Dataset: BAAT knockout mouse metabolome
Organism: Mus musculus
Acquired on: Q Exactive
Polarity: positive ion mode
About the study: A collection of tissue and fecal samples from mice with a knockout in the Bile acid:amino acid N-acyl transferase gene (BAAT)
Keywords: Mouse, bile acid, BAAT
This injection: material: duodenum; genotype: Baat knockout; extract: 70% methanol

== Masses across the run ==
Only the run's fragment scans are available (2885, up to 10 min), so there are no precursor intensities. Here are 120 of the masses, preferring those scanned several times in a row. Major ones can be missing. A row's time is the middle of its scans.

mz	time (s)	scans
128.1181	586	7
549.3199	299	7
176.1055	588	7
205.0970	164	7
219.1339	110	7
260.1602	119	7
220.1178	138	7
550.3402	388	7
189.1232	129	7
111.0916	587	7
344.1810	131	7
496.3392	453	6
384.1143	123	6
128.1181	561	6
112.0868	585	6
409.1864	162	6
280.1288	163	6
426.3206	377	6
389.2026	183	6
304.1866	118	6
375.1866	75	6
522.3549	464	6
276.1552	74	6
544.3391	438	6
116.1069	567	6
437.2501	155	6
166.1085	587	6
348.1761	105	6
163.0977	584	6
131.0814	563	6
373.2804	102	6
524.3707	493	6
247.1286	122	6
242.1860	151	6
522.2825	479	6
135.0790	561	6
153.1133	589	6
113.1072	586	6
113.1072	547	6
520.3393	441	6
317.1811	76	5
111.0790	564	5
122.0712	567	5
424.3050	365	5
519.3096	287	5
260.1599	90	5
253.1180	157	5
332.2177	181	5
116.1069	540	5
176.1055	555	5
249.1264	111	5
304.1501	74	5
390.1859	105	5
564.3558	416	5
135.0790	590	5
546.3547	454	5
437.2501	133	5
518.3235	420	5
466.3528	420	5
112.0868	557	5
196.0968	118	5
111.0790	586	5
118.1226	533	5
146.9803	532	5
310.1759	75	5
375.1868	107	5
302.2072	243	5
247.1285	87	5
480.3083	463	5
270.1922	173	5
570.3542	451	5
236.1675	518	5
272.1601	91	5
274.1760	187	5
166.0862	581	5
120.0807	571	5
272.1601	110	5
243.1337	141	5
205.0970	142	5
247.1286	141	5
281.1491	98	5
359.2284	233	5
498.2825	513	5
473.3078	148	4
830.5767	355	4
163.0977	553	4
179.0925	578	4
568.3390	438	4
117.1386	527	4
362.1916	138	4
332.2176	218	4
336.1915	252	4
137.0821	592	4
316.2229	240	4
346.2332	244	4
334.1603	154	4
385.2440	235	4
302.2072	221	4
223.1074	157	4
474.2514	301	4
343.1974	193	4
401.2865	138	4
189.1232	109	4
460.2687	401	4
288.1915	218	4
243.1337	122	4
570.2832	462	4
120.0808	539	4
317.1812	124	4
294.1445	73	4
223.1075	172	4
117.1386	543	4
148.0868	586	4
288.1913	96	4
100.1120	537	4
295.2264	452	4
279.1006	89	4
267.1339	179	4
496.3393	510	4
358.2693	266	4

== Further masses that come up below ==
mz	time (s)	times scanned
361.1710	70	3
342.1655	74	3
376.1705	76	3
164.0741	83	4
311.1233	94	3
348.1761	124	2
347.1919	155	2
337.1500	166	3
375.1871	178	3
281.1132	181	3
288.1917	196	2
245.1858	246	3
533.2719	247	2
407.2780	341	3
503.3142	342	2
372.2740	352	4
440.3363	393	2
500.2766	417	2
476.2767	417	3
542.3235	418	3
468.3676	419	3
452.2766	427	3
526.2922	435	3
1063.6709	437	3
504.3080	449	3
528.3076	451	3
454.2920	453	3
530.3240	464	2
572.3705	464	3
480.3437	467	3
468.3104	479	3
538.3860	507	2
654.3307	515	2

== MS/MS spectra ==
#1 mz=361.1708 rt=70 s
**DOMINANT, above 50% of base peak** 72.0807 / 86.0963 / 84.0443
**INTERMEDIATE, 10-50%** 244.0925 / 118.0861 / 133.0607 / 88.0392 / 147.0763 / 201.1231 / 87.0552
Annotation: Tentatively Asp-Gln-Val, CC(C)C(NC(=O)C(CCC(N)=O)NC(=O)C(N)CC(=O)O)C(=O)O or a related isomer (C14H24N4O7, [M+H]+).
Annotated peaks: 244.0925: C9H14N3O5+ (C5H11NO2 lost); 201.1231: C9H17N2O3+ (C5H8N2O4 lost); 147.0763: C5H11N2O3+; 133.0607: C4H9N2O3+; 118.0861: C5H12NO2+; 88.0392: C3H6NO2+; 87.0552: C3H7N2O+; 86.0963: C5H12N+; 84.0443: C4H6NO+; 72.0807: C4H10N+

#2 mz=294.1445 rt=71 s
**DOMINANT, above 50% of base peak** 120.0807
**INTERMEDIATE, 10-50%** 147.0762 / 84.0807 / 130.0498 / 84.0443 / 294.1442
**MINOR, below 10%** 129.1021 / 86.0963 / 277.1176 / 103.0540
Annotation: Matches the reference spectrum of Phe-Gln. Formula C14H19N3O4, ion [M+H]+, structure NC(=O)CCC(NC(=O)C(N)Cc1ccccc1)C(=O)O. (Organic acids and derivatives > Carboxylic acids and derivatives).
Annotated peaks: 294.1442: precursor; 277.1176: C14H17N2O4+ (NH3 lost); 147.0762: C5H11N2O3+ (piece *NC(CCC(N)=O)C(=O)O); 130.0498: C5H8NO3+ (piece *C(CCC(N)=O)C(=O)O); 129.1021: C6H13N2O+ (C8H7NO3 lost); 120.0807: C8H10N+ phenylalanine immonium; 86.0963: C5H12N+; 84.0807: C5H10N+; 84.0443: C4H6NO+

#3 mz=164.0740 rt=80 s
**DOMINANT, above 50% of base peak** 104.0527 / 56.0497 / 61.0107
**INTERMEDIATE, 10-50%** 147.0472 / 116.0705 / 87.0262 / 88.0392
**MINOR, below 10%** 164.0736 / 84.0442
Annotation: [M+H]+ of Methionine methyl ester (C6H13NO2S); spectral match. C(CC(N)C(=O)OC)SC. Belongs to Carboxylic acids and derivatives.
Annotated peaks: 164.0736: precursor; 147.0472: C6H11O2S+ (NH3 lost); 116.0705: C5H10NO2+ (CH4S lost); 104.0527: C4H10NS+ (C2H4O2 lost); 88.0392: C3H6NO2+ (C3H8S lost); 87.0262: C4H7S+ (C2H7NO2 lost); 84.0442: C4H6NO+; 61.0107: C2H5S+ (C4H9NO2 lost); 56.0497: C3H6N+ (C3H8O2S lost)

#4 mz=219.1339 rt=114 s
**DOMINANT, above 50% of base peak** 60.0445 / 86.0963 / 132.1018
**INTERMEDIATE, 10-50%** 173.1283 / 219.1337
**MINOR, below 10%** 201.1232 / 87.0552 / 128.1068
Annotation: Level 2: Serylleucine | C9H18N2O4 | [M+H]+ | CC(C)CC(NC(=O)C(N)CO)C(=O)O Stereochemistry is not determined. Belongs to Organic acids and derivatives > Carboxylic acids and derivatives.
Annotated peaks: 219.1337: precursor; 201.1232: C9H17N2O3+ (H2O lost); 173.1283: C8H17N2O2+ (CH2O2 lost); 132.1018: C6H14NO2+ (C3H5NO2 lost); 128.1068: C7H14NO+ (C2H5NO3 lost); 87.0552: C3H7N2O+ (C6H12O3 lost); 86.0963: C5H12N+ (C4H7NO4 lost); 60.0445: C2H6NO+ (C7H13NO3 lost)

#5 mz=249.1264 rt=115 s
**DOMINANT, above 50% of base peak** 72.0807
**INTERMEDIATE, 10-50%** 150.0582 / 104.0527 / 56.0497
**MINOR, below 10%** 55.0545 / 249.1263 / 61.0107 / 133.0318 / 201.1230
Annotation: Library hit: CSCCC(NC(=O)C(N)C(C)C)C(=O)O; C10H20N2O3S; [M+H]+. (Organic acids and derivatives > Carboxylic acids and derivatives).
Annotated peaks: 249.1263: precursor; 201.1230: C9H17N2O3+ (CH4S lost); 150.0582: C5H12NO2S+ (piece *NC(CCSC)C(=O)O); 133.0318: C5H9O2S+ (piece *C(CCSC)C(=O)O); 104.0527: C4H10NS+ (C6H11NO3 lost); 72.0807: C4H10N+ valine immonium; 56.0497: C3H6N+ (C7H15NO3S lost); 55.0545: C4H7+ (C6H14N2O3S lost)

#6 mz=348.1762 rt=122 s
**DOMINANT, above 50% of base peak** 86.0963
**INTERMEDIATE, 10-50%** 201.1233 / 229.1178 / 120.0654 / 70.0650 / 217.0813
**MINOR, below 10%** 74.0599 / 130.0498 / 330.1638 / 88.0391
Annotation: Tentatively Ile-Asp-Thr, CCC(C)C(N)C(=O)NC(CC(=O)O)C(=O)NC(C(=O)O)C(C)O or a related isomer (C14H25N3O7, [M+H]+). Likely class: Polypeptides.
Annotated peaks: 229.1178: C10H17N2O4+ (C4H9NO3 lost); 217.0813: C8H13N2O5+ (C6H13NO2 lost); 201.1233: C9H17N2O3+ (C5H9NO4 lost); 130.0498: C5H8NO3+; 120.0654: C4H10NO3+; 88.0391: C3H6NO2+; 86.0963: C5H12N+; 74.0599: C3H8NO+; 70.0650: C4H8N+
Chance of each structure for C14H25N3O7 [M+H]+: Ile-Asp-Thr, CCC(C)C(N)C(=O)NC(CC(=O)O)C(=O)NC(C(=O)O)C(C)O: 0.35; Leu-Asp-Thr, CC(C)CC(N)C(=O)NC(CC(=O)O)C(=O)NC(C(=O)O)C(C)O: 0.05; none of these: 0.60

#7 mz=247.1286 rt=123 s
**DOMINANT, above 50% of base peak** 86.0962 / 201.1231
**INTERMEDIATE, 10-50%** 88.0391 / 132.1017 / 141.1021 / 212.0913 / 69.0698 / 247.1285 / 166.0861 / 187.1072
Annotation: Putatively aspartylleucine (C10H18N2O5, [M+H]+): CC(C)CC(NC(=O)C(N)CC(=O)O)C(=O)O No standard was run, so an isomer is possible. (Carboxylic acids and derivatives).
Annotated peaks: 247.1285: precursor; 212.0913: C10H14NO4+ (H2O + NH3 lost); 201.1231: C9H17N2O3+ (CH2O2 lost); 187.1072: C8H15N2O3+ (C2H4O2 lost); 166.0861: C9H12NO2+; 141.1021: C7H13N2O+ (C3H6O4 lost); 132.1017: C6H14NO2+ (C4H5NO3 lost); 88.0391: C3H6NO2+ (C7H13NO3 lost); 86.0962: C5H12N+ (C5H7NO5 lost); 69.0698: C5H9+ (C5H10N2O5 lost)

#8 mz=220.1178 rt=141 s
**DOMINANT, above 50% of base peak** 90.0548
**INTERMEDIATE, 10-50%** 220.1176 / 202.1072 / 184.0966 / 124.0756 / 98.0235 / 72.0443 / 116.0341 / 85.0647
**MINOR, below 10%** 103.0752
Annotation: Neutral formula C9H17NO5 ([M+H]+); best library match pantothenic acid, SMILES CC(C)(CO)C(O)C(=O)NCCC(=O)O. (Organic oxygen compounds / Organooxygen compounds).
Annotated peaks: 220.1176: precursor; 202.1072: C9H16NO4+ (H2O lost); 184.0966: C9H14NO3+ (2 H2O lost); 124.0756: C7H10NO+; 116.0341: C4H6NO3+ (piece *C(=O)NCCC(=O)O); 103.0752: C5H11O2+ (piece *C(O)C(C)(C)CO); 98.0235: C4H4NO2+; 90.0548: C3H8NO2+ (C6H10O3 lost); 85.0647: C5H9O+ (C4H9NO4 lost); 72.0443: C3H6NO+ (C6H12O4 lost)

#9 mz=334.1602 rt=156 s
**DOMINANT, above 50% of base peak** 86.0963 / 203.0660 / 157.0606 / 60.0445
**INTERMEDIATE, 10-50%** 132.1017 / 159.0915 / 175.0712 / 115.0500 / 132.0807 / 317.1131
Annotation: Tentatively Ser-Asp-Ile, CCC(C)C(NC(=O)C(CC(=O)O)NC(=O)C(N)CO)C(=O)O or a related isomer (C13H23N3O7, [M+H]+). Likely class: Polypeptides.
Annotated peaks: 203.0660: C7H11N2O5+ (C6H13NO2 lost); 175.0712: C6H11N2O4+ (C7H13NO3 lost); 159.0915: C10H11N2+; 157.0606: C6H9N2O3+ (C7H15NO4 lost); 132.1017: C6H14NO2+; 132.0807: C9H10N+; 115.0500: C4H7N2O2+; 86.0963: C5H12N+; 60.0445: C2H6NO+
Chance of each structure for C13H23N3O7 [M+H]+: Ser-Asp-Ile, CCC(C)C(NC(=O)C(CC(=O)O)NC(=O)C(N)CO)C(=O)O: 0.28; Ser-Asp-Leu, CC(C)CC(NC(=O)C(CC(=O)O)NC(=O)C(N)CO)C(=O)O: 0.07; none of these: 0.65

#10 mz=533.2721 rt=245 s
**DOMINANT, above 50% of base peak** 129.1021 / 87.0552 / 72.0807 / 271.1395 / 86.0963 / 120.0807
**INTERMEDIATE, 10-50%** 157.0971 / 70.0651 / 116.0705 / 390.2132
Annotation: Tentatively CC(C)C(NC(=O)CN)C(=O)NC(CC(N)=O)C(=O)NC(Cc1ccccc1)C(=O)N1CCCC1C(=O)O or a related isomer (C25H36N6O7, [M+H]+).
Annotated peaks: 390.2132: C19H28N5O4+ (C6H9NO3 lost); 271.1395: C11H19N4O4+; 157.0971: C7H13N2O2+; 129.1021: C6H13N2O+; 120.0807: C8H10N+; 116.0705: C5H10NO2+; 87.0552: C3H7N2O+; 86.0963: C5H12N+; 72.0807: C4H10N+; 70.0651: C4H8N+

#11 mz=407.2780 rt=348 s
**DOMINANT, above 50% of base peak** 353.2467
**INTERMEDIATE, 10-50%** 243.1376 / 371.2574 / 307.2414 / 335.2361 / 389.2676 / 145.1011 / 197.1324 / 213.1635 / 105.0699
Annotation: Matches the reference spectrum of 3-alpha-7-beta-12-keto. Formula C24H38O5, ion [M+H]+, structure CC(CCC(=O)O)C1CCC2C3C(O)CC4CC(O)CCC4(C)C3CC(=O)C12C. Belongs to Lipids and lipid-like molecules > Steroids and steroid derivatives.
Annotated peaks: 389.2676: C24H37O4+ (H2O lost); 371.2574: C24H35O3+ (2 H2O lost); 353.2467: C24H33O2+ (3 H2O lost); 335.2361: C24H31O+; 307.2414: C23H31+; 213.1635: C16H21+ (C8H18O5 lost); 197.1324: C15H17+; 145.1011: C11H13+; 105.0699: C8H9+

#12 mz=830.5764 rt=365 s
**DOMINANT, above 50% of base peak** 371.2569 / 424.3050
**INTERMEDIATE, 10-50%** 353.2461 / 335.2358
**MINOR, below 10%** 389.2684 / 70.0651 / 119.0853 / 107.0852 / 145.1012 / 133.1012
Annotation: Likely 3-Dehydrocholic acid, CC(CCC(=O)O)C1CCC2C3C(O)CC4CC(=O)CCC4(C)C3CC(O)C12C or a close isomer (C24H38O5, [2M+NH4]+). Likely class: Steroids and steroid derivatives. This ion alone may not settle the call.
Annotated peaks: 424.3050: C24H42NO5+; 389.2684: C24H37O4+; 371.2569: C24H35O3+; 353.2461: C24H33O2+; 335.2358: C24H31O+; 145.1012: C11H13+; 133.1012: C10H13+; 119.0853: C9H11+; 107.0852: C8H11+; 70.0651: C4H8N+

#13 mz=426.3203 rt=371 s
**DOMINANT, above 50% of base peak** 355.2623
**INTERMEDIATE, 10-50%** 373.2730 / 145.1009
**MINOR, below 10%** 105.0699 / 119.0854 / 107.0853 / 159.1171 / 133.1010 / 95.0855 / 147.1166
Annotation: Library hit: cholic acid; C24H40O5; [M+NH4]+; CC(CCC(=O)O)C1CCC2C3C(O)CC4CC(O)CCC4(C)C3CC(O)C12C. (Lipids and lipid-like molecules / Steroids and steroid derivatives).
Annotated peaks: 373.2730: C24H37O3+ (2 H2O + NH3 lost); 355.2623: C24H35O2+; 159.1171: C12H15+; 147.1166: C11H15+; 145.1009: C11H13+; 133.1010: C10H13+; 119.0854: C9H11+; 107.0853: C8H11+; 105.0699: C8H9+; 95.0855: C7H11+

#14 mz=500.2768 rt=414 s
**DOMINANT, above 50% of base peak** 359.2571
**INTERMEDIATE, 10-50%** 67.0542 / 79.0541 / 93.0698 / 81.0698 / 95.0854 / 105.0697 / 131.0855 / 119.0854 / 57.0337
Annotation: Lipid: LPE 20:5 (C25H42NO7P, [M+H]+). Double-bond position and branching are not determined.
Annotated peaks: 359.2571: C23H35O3+ (C2H8NO4P lost); 131.0855: C10H11+; 119.0854: C9H11+; 105.0697: C8H9+; 95.0854: C7H11+; 93.0698: C7H9+; 81.0698: C6H9+; 79.0541: C6H7+; 67.0542: C5H7+; 57.0337: C3H5O+

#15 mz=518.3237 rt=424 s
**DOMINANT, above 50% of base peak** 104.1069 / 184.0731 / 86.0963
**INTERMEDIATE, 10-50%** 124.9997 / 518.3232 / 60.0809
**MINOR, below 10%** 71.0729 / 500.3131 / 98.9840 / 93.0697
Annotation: Level 3: LPC 18:3 | C26H48NO7P | [M+H]+.
Annotated peaks: 518.3232: precursor; 500.3131: C26H47NO6P+ (H2O lost); 184.0731: C5H15NO4P+; 124.9997: C2H6O4P+; 104.1069: C5H14NO+; 86.0963: C5H12N+; 60.0809: C3H10N+

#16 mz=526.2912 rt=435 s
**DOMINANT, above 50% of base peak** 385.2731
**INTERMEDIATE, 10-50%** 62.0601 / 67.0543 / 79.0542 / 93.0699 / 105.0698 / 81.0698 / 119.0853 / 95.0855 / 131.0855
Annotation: [M+H]+ of LPE 22:6, C27H44NO7P (rule-based lipid annotation). The chain is known only by its carbons and double bonds.
Annotated peaks: 385.2731: C25H37O3+ (C2H8NO4P lost); 131.0855: C10H11+; 119.0853: C9H11+; 105.0698: C8H9+; 95.0855: C7H11+; 93.0699: C7H9+; 81.0698: C6H9+; 79.0542: C6H7+; 67.0543: C5H7+; 62.0601: C2H8NO+

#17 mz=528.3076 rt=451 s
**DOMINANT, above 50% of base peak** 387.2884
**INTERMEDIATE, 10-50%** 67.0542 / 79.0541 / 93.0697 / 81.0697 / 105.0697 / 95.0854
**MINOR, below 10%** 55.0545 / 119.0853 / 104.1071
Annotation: lysophosphatidylethanolamine; LPE 22:5; C27H46NO7P; [M+H]+.
Annotated peaks: 387.2884: C25H39O3+ (C2H8NO4P lost); 119.0853: C9H11+; 105.0697: C8H9+; 95.0854: C7H11+; 93.0697: C7H9+; 81.0697: C6H9+; 79.0541: C6H7+; 67.0542: C5H7+; 55.0545: C4H7+

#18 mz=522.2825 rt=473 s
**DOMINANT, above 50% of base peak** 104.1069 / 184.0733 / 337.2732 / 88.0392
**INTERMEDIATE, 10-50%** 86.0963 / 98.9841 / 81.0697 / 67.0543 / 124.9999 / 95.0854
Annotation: Likely the lipid LPS 18:2 (C24H44NO9P, [M+H]+). A better scan would help confirm this.
Annotated peaks: 337.2732: C21H37O3+ (C3H8NO6P lost); 184.0733: C5H15NO4P+; 124.9999: C2H6O4P+; 104.1069: C5H14NO+; 98.9841: H4O4P+; 95.0854: C7H11+; 88.0392: C3H6NO2+; 86.0963: C5H12N+; 81.0697: C6H9+; 67.0543: C5H7+

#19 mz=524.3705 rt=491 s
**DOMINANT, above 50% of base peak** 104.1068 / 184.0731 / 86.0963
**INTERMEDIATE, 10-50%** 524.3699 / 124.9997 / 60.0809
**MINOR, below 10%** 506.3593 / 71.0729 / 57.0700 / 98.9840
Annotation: [M+H]+ of LPC 18:0, C26H54NO7P (rule-based lipid annotation).
Annotated peaks: 524.3699: precursor; 506.3593: C26H53NO6P+ (H2O lost); 184.0731: C5H15NO4P+; 124.9997: C2H6O4P+; 104.1068: C5H14NO+; 86.0963: C5H12N+; 60.0809: C3H10N+

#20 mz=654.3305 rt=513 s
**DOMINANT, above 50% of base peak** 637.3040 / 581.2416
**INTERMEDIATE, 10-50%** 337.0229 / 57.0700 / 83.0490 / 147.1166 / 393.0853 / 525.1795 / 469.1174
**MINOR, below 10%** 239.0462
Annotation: Tentatively CC(C)(C)c1ccc(OP2(=O)OCC3(CO2)COP(=O)(Oc2ccc(C(C)(C)C)cc2C(C)(C)C)OC3)c(C(C)(C)C)c1 (C33H50O8P2, [M+NH4]+).
Annotated peaks: 637.3040: C33H51O8P2+ (NH3 lost); 581.2416: C29H43O8P2+ (C4H11N lost); 525.1795: C25H35O8P2+ (C8H19N lost); 469.1174: C21H27O8P2+ (C12H27N lost); 393.0853: C15H23O8P2+; 337.0229: C11H15O8P2+; 239.0462: C11H12O4P+; 147.1166: C11H15+; 83.0490: C5H7O+; 57.0700: C4H9+
Chance of each structure for C33H50O8P2 [M+NH4]+: CC(C)(C)c1ccc(OP2(=O)OCC3(CO2)COP(=O)(Oc2ccc(C(C)(C)C)cc2C(C)(C)C)OC3)c(C(C)(C)C)c1: 0.51; none of these: 0.49

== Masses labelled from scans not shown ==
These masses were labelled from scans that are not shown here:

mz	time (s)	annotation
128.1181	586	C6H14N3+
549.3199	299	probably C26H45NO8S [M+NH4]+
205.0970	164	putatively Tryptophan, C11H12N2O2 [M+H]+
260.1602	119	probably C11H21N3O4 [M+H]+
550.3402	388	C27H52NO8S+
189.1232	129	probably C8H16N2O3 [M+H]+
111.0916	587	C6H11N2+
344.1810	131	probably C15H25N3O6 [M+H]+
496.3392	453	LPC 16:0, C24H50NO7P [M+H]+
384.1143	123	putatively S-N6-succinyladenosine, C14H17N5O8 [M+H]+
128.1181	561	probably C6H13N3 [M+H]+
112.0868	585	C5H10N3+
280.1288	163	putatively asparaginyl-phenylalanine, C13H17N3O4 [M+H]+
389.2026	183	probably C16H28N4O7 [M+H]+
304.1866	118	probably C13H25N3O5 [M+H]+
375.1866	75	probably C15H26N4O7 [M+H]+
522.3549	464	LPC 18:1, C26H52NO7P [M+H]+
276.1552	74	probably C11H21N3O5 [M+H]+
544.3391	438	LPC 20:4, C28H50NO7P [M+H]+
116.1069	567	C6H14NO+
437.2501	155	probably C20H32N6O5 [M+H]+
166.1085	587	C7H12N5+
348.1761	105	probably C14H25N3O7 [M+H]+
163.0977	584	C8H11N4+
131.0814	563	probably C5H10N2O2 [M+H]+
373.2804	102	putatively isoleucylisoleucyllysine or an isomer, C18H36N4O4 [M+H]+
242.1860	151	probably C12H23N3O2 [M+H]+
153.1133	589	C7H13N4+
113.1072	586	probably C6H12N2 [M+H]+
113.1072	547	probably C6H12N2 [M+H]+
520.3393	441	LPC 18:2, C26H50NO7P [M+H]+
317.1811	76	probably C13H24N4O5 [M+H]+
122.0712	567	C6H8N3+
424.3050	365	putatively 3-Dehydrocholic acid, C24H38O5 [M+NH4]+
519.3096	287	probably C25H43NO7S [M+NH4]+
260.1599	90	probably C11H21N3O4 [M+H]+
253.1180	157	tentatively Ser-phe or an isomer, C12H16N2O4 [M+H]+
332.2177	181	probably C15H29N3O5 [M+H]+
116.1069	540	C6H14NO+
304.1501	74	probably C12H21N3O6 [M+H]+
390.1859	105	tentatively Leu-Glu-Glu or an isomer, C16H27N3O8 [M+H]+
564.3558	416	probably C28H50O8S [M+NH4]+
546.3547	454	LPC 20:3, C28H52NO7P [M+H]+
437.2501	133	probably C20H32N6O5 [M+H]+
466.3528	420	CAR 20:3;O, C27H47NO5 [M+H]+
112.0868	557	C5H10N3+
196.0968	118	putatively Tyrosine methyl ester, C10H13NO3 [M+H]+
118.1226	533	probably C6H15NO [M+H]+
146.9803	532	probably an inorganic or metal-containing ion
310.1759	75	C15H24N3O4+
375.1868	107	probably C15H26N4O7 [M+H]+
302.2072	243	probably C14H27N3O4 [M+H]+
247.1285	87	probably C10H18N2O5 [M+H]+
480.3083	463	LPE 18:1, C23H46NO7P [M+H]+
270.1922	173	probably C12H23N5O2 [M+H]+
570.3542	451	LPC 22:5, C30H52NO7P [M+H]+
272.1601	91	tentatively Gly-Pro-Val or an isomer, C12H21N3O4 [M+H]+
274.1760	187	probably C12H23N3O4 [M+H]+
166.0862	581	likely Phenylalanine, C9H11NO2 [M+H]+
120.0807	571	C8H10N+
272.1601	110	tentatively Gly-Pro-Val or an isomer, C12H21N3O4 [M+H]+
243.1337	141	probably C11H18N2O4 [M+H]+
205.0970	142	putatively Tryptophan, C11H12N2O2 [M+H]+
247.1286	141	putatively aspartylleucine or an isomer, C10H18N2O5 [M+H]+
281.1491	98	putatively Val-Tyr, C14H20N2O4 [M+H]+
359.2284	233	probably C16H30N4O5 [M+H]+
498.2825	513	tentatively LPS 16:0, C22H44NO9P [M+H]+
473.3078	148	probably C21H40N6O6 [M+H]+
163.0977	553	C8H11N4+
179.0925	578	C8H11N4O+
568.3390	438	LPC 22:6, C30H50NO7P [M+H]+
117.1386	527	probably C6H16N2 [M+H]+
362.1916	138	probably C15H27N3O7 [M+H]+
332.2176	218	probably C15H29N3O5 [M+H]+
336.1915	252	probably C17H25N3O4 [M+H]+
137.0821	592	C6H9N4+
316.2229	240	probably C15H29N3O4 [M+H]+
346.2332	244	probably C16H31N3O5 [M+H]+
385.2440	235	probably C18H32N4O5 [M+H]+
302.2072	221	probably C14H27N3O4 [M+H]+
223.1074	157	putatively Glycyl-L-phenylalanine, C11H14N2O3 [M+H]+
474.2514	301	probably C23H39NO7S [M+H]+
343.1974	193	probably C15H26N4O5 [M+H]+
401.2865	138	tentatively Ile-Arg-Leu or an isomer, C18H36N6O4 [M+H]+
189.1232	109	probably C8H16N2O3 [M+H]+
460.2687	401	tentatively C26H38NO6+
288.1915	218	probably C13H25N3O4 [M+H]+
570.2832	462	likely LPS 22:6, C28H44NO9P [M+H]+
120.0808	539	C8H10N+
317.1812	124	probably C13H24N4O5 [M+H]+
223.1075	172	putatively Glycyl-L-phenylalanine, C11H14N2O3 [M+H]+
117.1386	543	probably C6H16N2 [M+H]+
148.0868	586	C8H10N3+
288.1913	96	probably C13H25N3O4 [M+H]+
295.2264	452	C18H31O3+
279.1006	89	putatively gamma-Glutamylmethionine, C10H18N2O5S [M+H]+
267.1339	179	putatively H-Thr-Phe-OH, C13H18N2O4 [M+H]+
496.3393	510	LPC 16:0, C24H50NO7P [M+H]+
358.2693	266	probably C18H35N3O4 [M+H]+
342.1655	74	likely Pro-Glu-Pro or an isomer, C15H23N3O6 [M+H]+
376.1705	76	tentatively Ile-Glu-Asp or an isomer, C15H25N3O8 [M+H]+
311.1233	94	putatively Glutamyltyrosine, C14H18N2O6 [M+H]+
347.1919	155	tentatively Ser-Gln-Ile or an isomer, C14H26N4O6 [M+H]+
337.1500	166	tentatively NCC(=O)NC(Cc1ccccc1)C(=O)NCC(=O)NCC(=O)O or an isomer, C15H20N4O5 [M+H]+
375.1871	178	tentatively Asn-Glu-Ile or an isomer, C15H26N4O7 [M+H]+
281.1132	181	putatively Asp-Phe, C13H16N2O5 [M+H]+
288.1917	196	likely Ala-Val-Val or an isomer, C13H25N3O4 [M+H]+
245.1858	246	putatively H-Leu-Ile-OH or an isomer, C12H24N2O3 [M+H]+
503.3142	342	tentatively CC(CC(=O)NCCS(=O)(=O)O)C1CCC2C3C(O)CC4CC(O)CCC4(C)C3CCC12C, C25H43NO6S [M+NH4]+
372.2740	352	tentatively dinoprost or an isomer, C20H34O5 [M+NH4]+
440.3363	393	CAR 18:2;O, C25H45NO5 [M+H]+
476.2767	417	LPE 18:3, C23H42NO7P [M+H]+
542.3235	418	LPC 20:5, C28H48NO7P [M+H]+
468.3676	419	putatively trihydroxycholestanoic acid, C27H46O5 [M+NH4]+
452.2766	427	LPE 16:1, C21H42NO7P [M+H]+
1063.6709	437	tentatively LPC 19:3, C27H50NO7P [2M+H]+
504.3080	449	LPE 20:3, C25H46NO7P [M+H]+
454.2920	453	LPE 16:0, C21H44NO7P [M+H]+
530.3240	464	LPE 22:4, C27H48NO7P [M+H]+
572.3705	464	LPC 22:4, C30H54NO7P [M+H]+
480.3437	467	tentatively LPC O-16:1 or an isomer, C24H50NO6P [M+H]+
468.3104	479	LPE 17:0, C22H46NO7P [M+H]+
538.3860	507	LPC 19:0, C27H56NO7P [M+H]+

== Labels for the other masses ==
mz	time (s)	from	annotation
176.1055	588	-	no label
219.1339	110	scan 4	putatively Serylleucine or an isomer, C9H18N2O4 [M+H]+
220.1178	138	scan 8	putatively pantothenic acid, C9H17NO5 [M+H]+
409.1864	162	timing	probably [2M+H]+ of the molecule that gives 205.0970 (putatively Tryptophan)
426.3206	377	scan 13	putatively cholic acid, C24H40O5 [M+NH4]+
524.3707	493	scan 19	LPC 18:0, C26H54NO7P [M+H]+
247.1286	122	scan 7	putatively aspartylleucine or an isomer, C10H18N2O5 [M+H]+
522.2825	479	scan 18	likely LPS 18:2, C24H44NO9P [M+H]+
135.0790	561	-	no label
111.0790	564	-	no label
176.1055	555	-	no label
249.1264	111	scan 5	putatively CSCCC(NC(=O)C(N)C(C)C)C(=O)O, C10H20N2O3S [M+H]+
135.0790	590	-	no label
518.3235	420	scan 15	LPC 18:3, C26H48NO7P [M+H]+
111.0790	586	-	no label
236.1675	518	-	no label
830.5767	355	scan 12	likely 3-Dehydrocholic acid or an isomer, C24H38O5 [2M+NH4]+
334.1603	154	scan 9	tentatively Ser-Asp-Ile or an isomer, C13H23N3O7 [M+H]+
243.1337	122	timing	probably [M+H-NH3]+ of the molecule that gives 260.1602 (C11H21N3O4)
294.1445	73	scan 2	putatively Phe-Gln, C14H19N3O4 [M+H]+
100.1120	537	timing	probably [M+H-H2O]+ of the molecule that gives 118.1226 (C6H15NO)
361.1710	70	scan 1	tentatively Asp-Gln-Val or an isomer, C14H24N4O7 [M+H]+
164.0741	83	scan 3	putatively Methionine methyl ester, C6H13NO2S [M+H]+
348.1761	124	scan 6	tentatively Ile-Asp-Thr or an isomer, C14H25N3O7 [M+H]+
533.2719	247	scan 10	tentatively CC(C)C(NC(=O)CN)C(=O)NC(CC(N)=O)C(=O)NC(Cc1ccccc1)C(=O)N1CCCC1C(=O)O or an isomer, C25H36N6O7 [M+H]+
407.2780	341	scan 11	putatively 3-alpha-7-beta-12-keto, C24H38O5 [M+H]+
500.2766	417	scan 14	LPE 20:5, C25H42NO7P [M+H]+
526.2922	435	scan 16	LPE 22:6, C27H44NO7P [M+H]+
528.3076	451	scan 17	LPE 22:5, C27H46NO7P [M+H]+
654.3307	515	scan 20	tentatively CC(C)(C)c1ccc(OP2(=O)OCC3(CO2)COP(=O)(Oc2ccc(C(C)(C)C)cc2C(C)(C)C)OC3)c(C(C)(C)C)c1, C33H50O8P2 [M+NH4]+, usually a lab contaminant

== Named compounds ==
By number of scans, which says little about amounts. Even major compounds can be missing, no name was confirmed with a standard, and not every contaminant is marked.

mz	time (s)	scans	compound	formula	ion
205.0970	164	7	putatively Tryptophan	C11H12N2O2	[M+H]+
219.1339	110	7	putatively Serylleucine or an isomer	C9H18N2O4	[M+H]+
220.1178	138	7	putatively pantothenic acid	C9H17NO5	[M+H]+
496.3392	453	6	LPC 16:0	C24H50NO7P	[M+H]+
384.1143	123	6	putatively S-N6-succinyladenosine	C14H17N5O8	[M+H]+
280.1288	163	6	putatively asparaginyl-phenylalanine	C13H17N3O4	[M+H]+
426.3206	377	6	putatively cholic acid	C24H40O5	[M+NH4]+
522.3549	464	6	LPC 18:1	C26H52NO7P	[M+H]+
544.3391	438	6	LPC 20:4	C28H50NO7P	[M+H]+
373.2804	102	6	putatively isoleucylisoleucyllysine or an isomer	C18H36N4O4	[M+H]+
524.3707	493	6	LPC 18:0	C26H54NO7P	[M+H]+
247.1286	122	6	putatively aspartylleucine or an isomer	C10H18N2O5	[M+H]+
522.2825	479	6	likely LPS 18:2	C24H44NO9P	[M+H]+
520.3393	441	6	LPC 18:2	C26H50NO7P	[M+H]+
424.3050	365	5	putatively 3-Dehydrocholic acid	C24H38O5	[M+NH4]+
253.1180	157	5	tentatively Ser-phe or an isomer	C12H16N2O4	[M+H]+
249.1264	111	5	putatively CSCCC(NC(=O)C(N)C(C)C)C(=O)O	C10H20N2O3S	[M+H]+
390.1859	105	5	tentatively Leu-Glu-Glu or an isomer	C16H27N3O8	[M+H]+
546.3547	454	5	LPC 20:3	C28H52NO7P	[M+H]+
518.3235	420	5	LPC 18:3	C26H48NO7P	[M+H]+
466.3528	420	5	CAR 20:3;O	C27H47NO5	[M+H]+
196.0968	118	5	putatively Tyrosine methyl ester	C10H13NO3	[M+H]+
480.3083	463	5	LPE 18:1	C23H46NO7P	[M+H]+
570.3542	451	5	LPC 22:5	C30H52NO7P	[M+H]+
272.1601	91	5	tentatively Gly-Pro-Val or an isomer	C12H21N3O4	[M+H]+
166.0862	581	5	likely Phenylalanine	C9H11NO2	[M+H]+
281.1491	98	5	putatively Val-Tyr	C14H20N2O4	[M+H]+
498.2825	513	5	tentatively LPS 16:0	C22H44NO9P	[M+H]+
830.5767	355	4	likely 3-Dehydrocholic acid or an isomer	C24H38O5	[2M+NH4]+
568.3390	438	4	LPC 22:6	C30H50NO7P	[M+H]+
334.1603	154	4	tentatively Ser-Asp-Ile or an isomer	C13H23N3O7	[M+H]+
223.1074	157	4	putatively Glycyl-L-phenylalanine	C11H14N2O3	[M+H]+
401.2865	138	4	tentatively Ile-Arg-Leu or an isomer	C18H36N6O4	[M+H]+
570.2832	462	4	likely LPS 22:6	C28H44NO9P	[M+H]+
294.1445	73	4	putatively Phe-Gln	C14H19N3O4	[M+H]+
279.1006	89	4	putatively gamma-Glutamylmethionine	C10H18N2O5S	[M+H]+
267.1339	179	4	putatively H-Thr-Phe-OH	C13H18N2O4	[M+H]+
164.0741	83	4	putatively Methionine methyl ester	C6H13NO2S	[M+H]+
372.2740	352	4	tentatively dinoprost or an isomer	C20H34O5	[M+NH4]+
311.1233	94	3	putatively Glutamyltyrosine	C14H18N2O6	[M+H]+
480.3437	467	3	tentatively LPC O-16:1 or an isomer	C24H50NO6P	[M+H]+
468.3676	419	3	putatively trihydroxycholestanoic acid	C27H46O5	[M+NH4]+
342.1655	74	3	likely Pro-Glu-Pro or an isomer	C15H23N3O6	[M+H]+
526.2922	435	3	LPE 22:6	C27H44NO7P	[M+H]+
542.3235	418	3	LPC 20:5	C28H48NO7P	[M+H]+
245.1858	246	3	putatively H-Leu-Ile-OH or an isomer	C12H24N2O3	[M+H]+
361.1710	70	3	tentatively Asp-Gln-Val or an isomer	C14H24N4O7	[M+H]+
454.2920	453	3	LPE 16:0	C21H44NO7P	[M+H]+
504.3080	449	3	LPE 20:3	C25H46NO7P	[M+H]+
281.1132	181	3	putatively Asp-Phe	C13H16N2O5	[M+H]+
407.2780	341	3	putatively 3-alpha-7-beta-12-keto	C24H38O5	[M+H]+
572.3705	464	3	LPC 22:4	C30H54NO7P	[M+H]+
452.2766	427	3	LPE 16:1	C21H42NO7P	[M+H]+
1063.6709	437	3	tentatively LPC 19:3	C27H50NO7P	[2M+H]+
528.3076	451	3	LPE 22:5	C27H46NO7P	[M+H]+
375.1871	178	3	tentatively Asn-Glu-Ile or an isomer	C15H26N4O7	[M+H]+
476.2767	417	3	LPE 18:3	C23H42NO7P	[M+H]+
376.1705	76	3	tentatively Ile-Glu-Asp or an isomer	C15H25N3O8	[M+H]+
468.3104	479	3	LPE 17:0	C22H46NO7P	[M+H]+
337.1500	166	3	tentatively NCC(=O)NC(Cc1ccccc1)C(=O)NCC(=O)NCC(=O)O or an isomer	C15H20N4O5	[M+H]+
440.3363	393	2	CAR 18:2;O	C25H45NO5	[M+H]+
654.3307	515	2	tentatively CC(C)(C)c1ccc(OP2(=O)OCC3(CO2)COP(=O)(Oc2ccc(C(C)(C)C)cc2C(C)(C)C)OC3)c(C(C)(C)C)c1, usually a lab contaminant	C33H50O8P2	[M+NH4]+
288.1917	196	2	likely Ala-Val-Val or an isomer	C13H25N3O4	[M+H]+
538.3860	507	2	LPC 19:0	C27H56NO7P	[M+H]+
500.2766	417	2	LPE 20:5	C25H42NO7P	[M+H]+
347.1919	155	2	tentatively Ser-Gln-Ile or an isomer	C14H26N4O6	[M+H]+
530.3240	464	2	LPE 22:4	C27H48NO7P	[M+H]+
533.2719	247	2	tentatively CC(C)C(NC(=O)CN)C(=O)NC(CC(N)=O)C(=O)NC(Cc1ccccc1)C(=O)N1CCCC1C(=O)O or an isomer	C25H36N6O7	[M+H]+
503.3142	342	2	tentatively CC(CC(=O)NCCS(=O)(=O)O)C1CCC2C3C(O)CC4CC(O)CCC4(C)C3CCC12C	C25H43NO6S	[M+NH4]+
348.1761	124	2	tentatively Ile-Asp-Thr or an isomer	C14H25N3O7	[M+H]+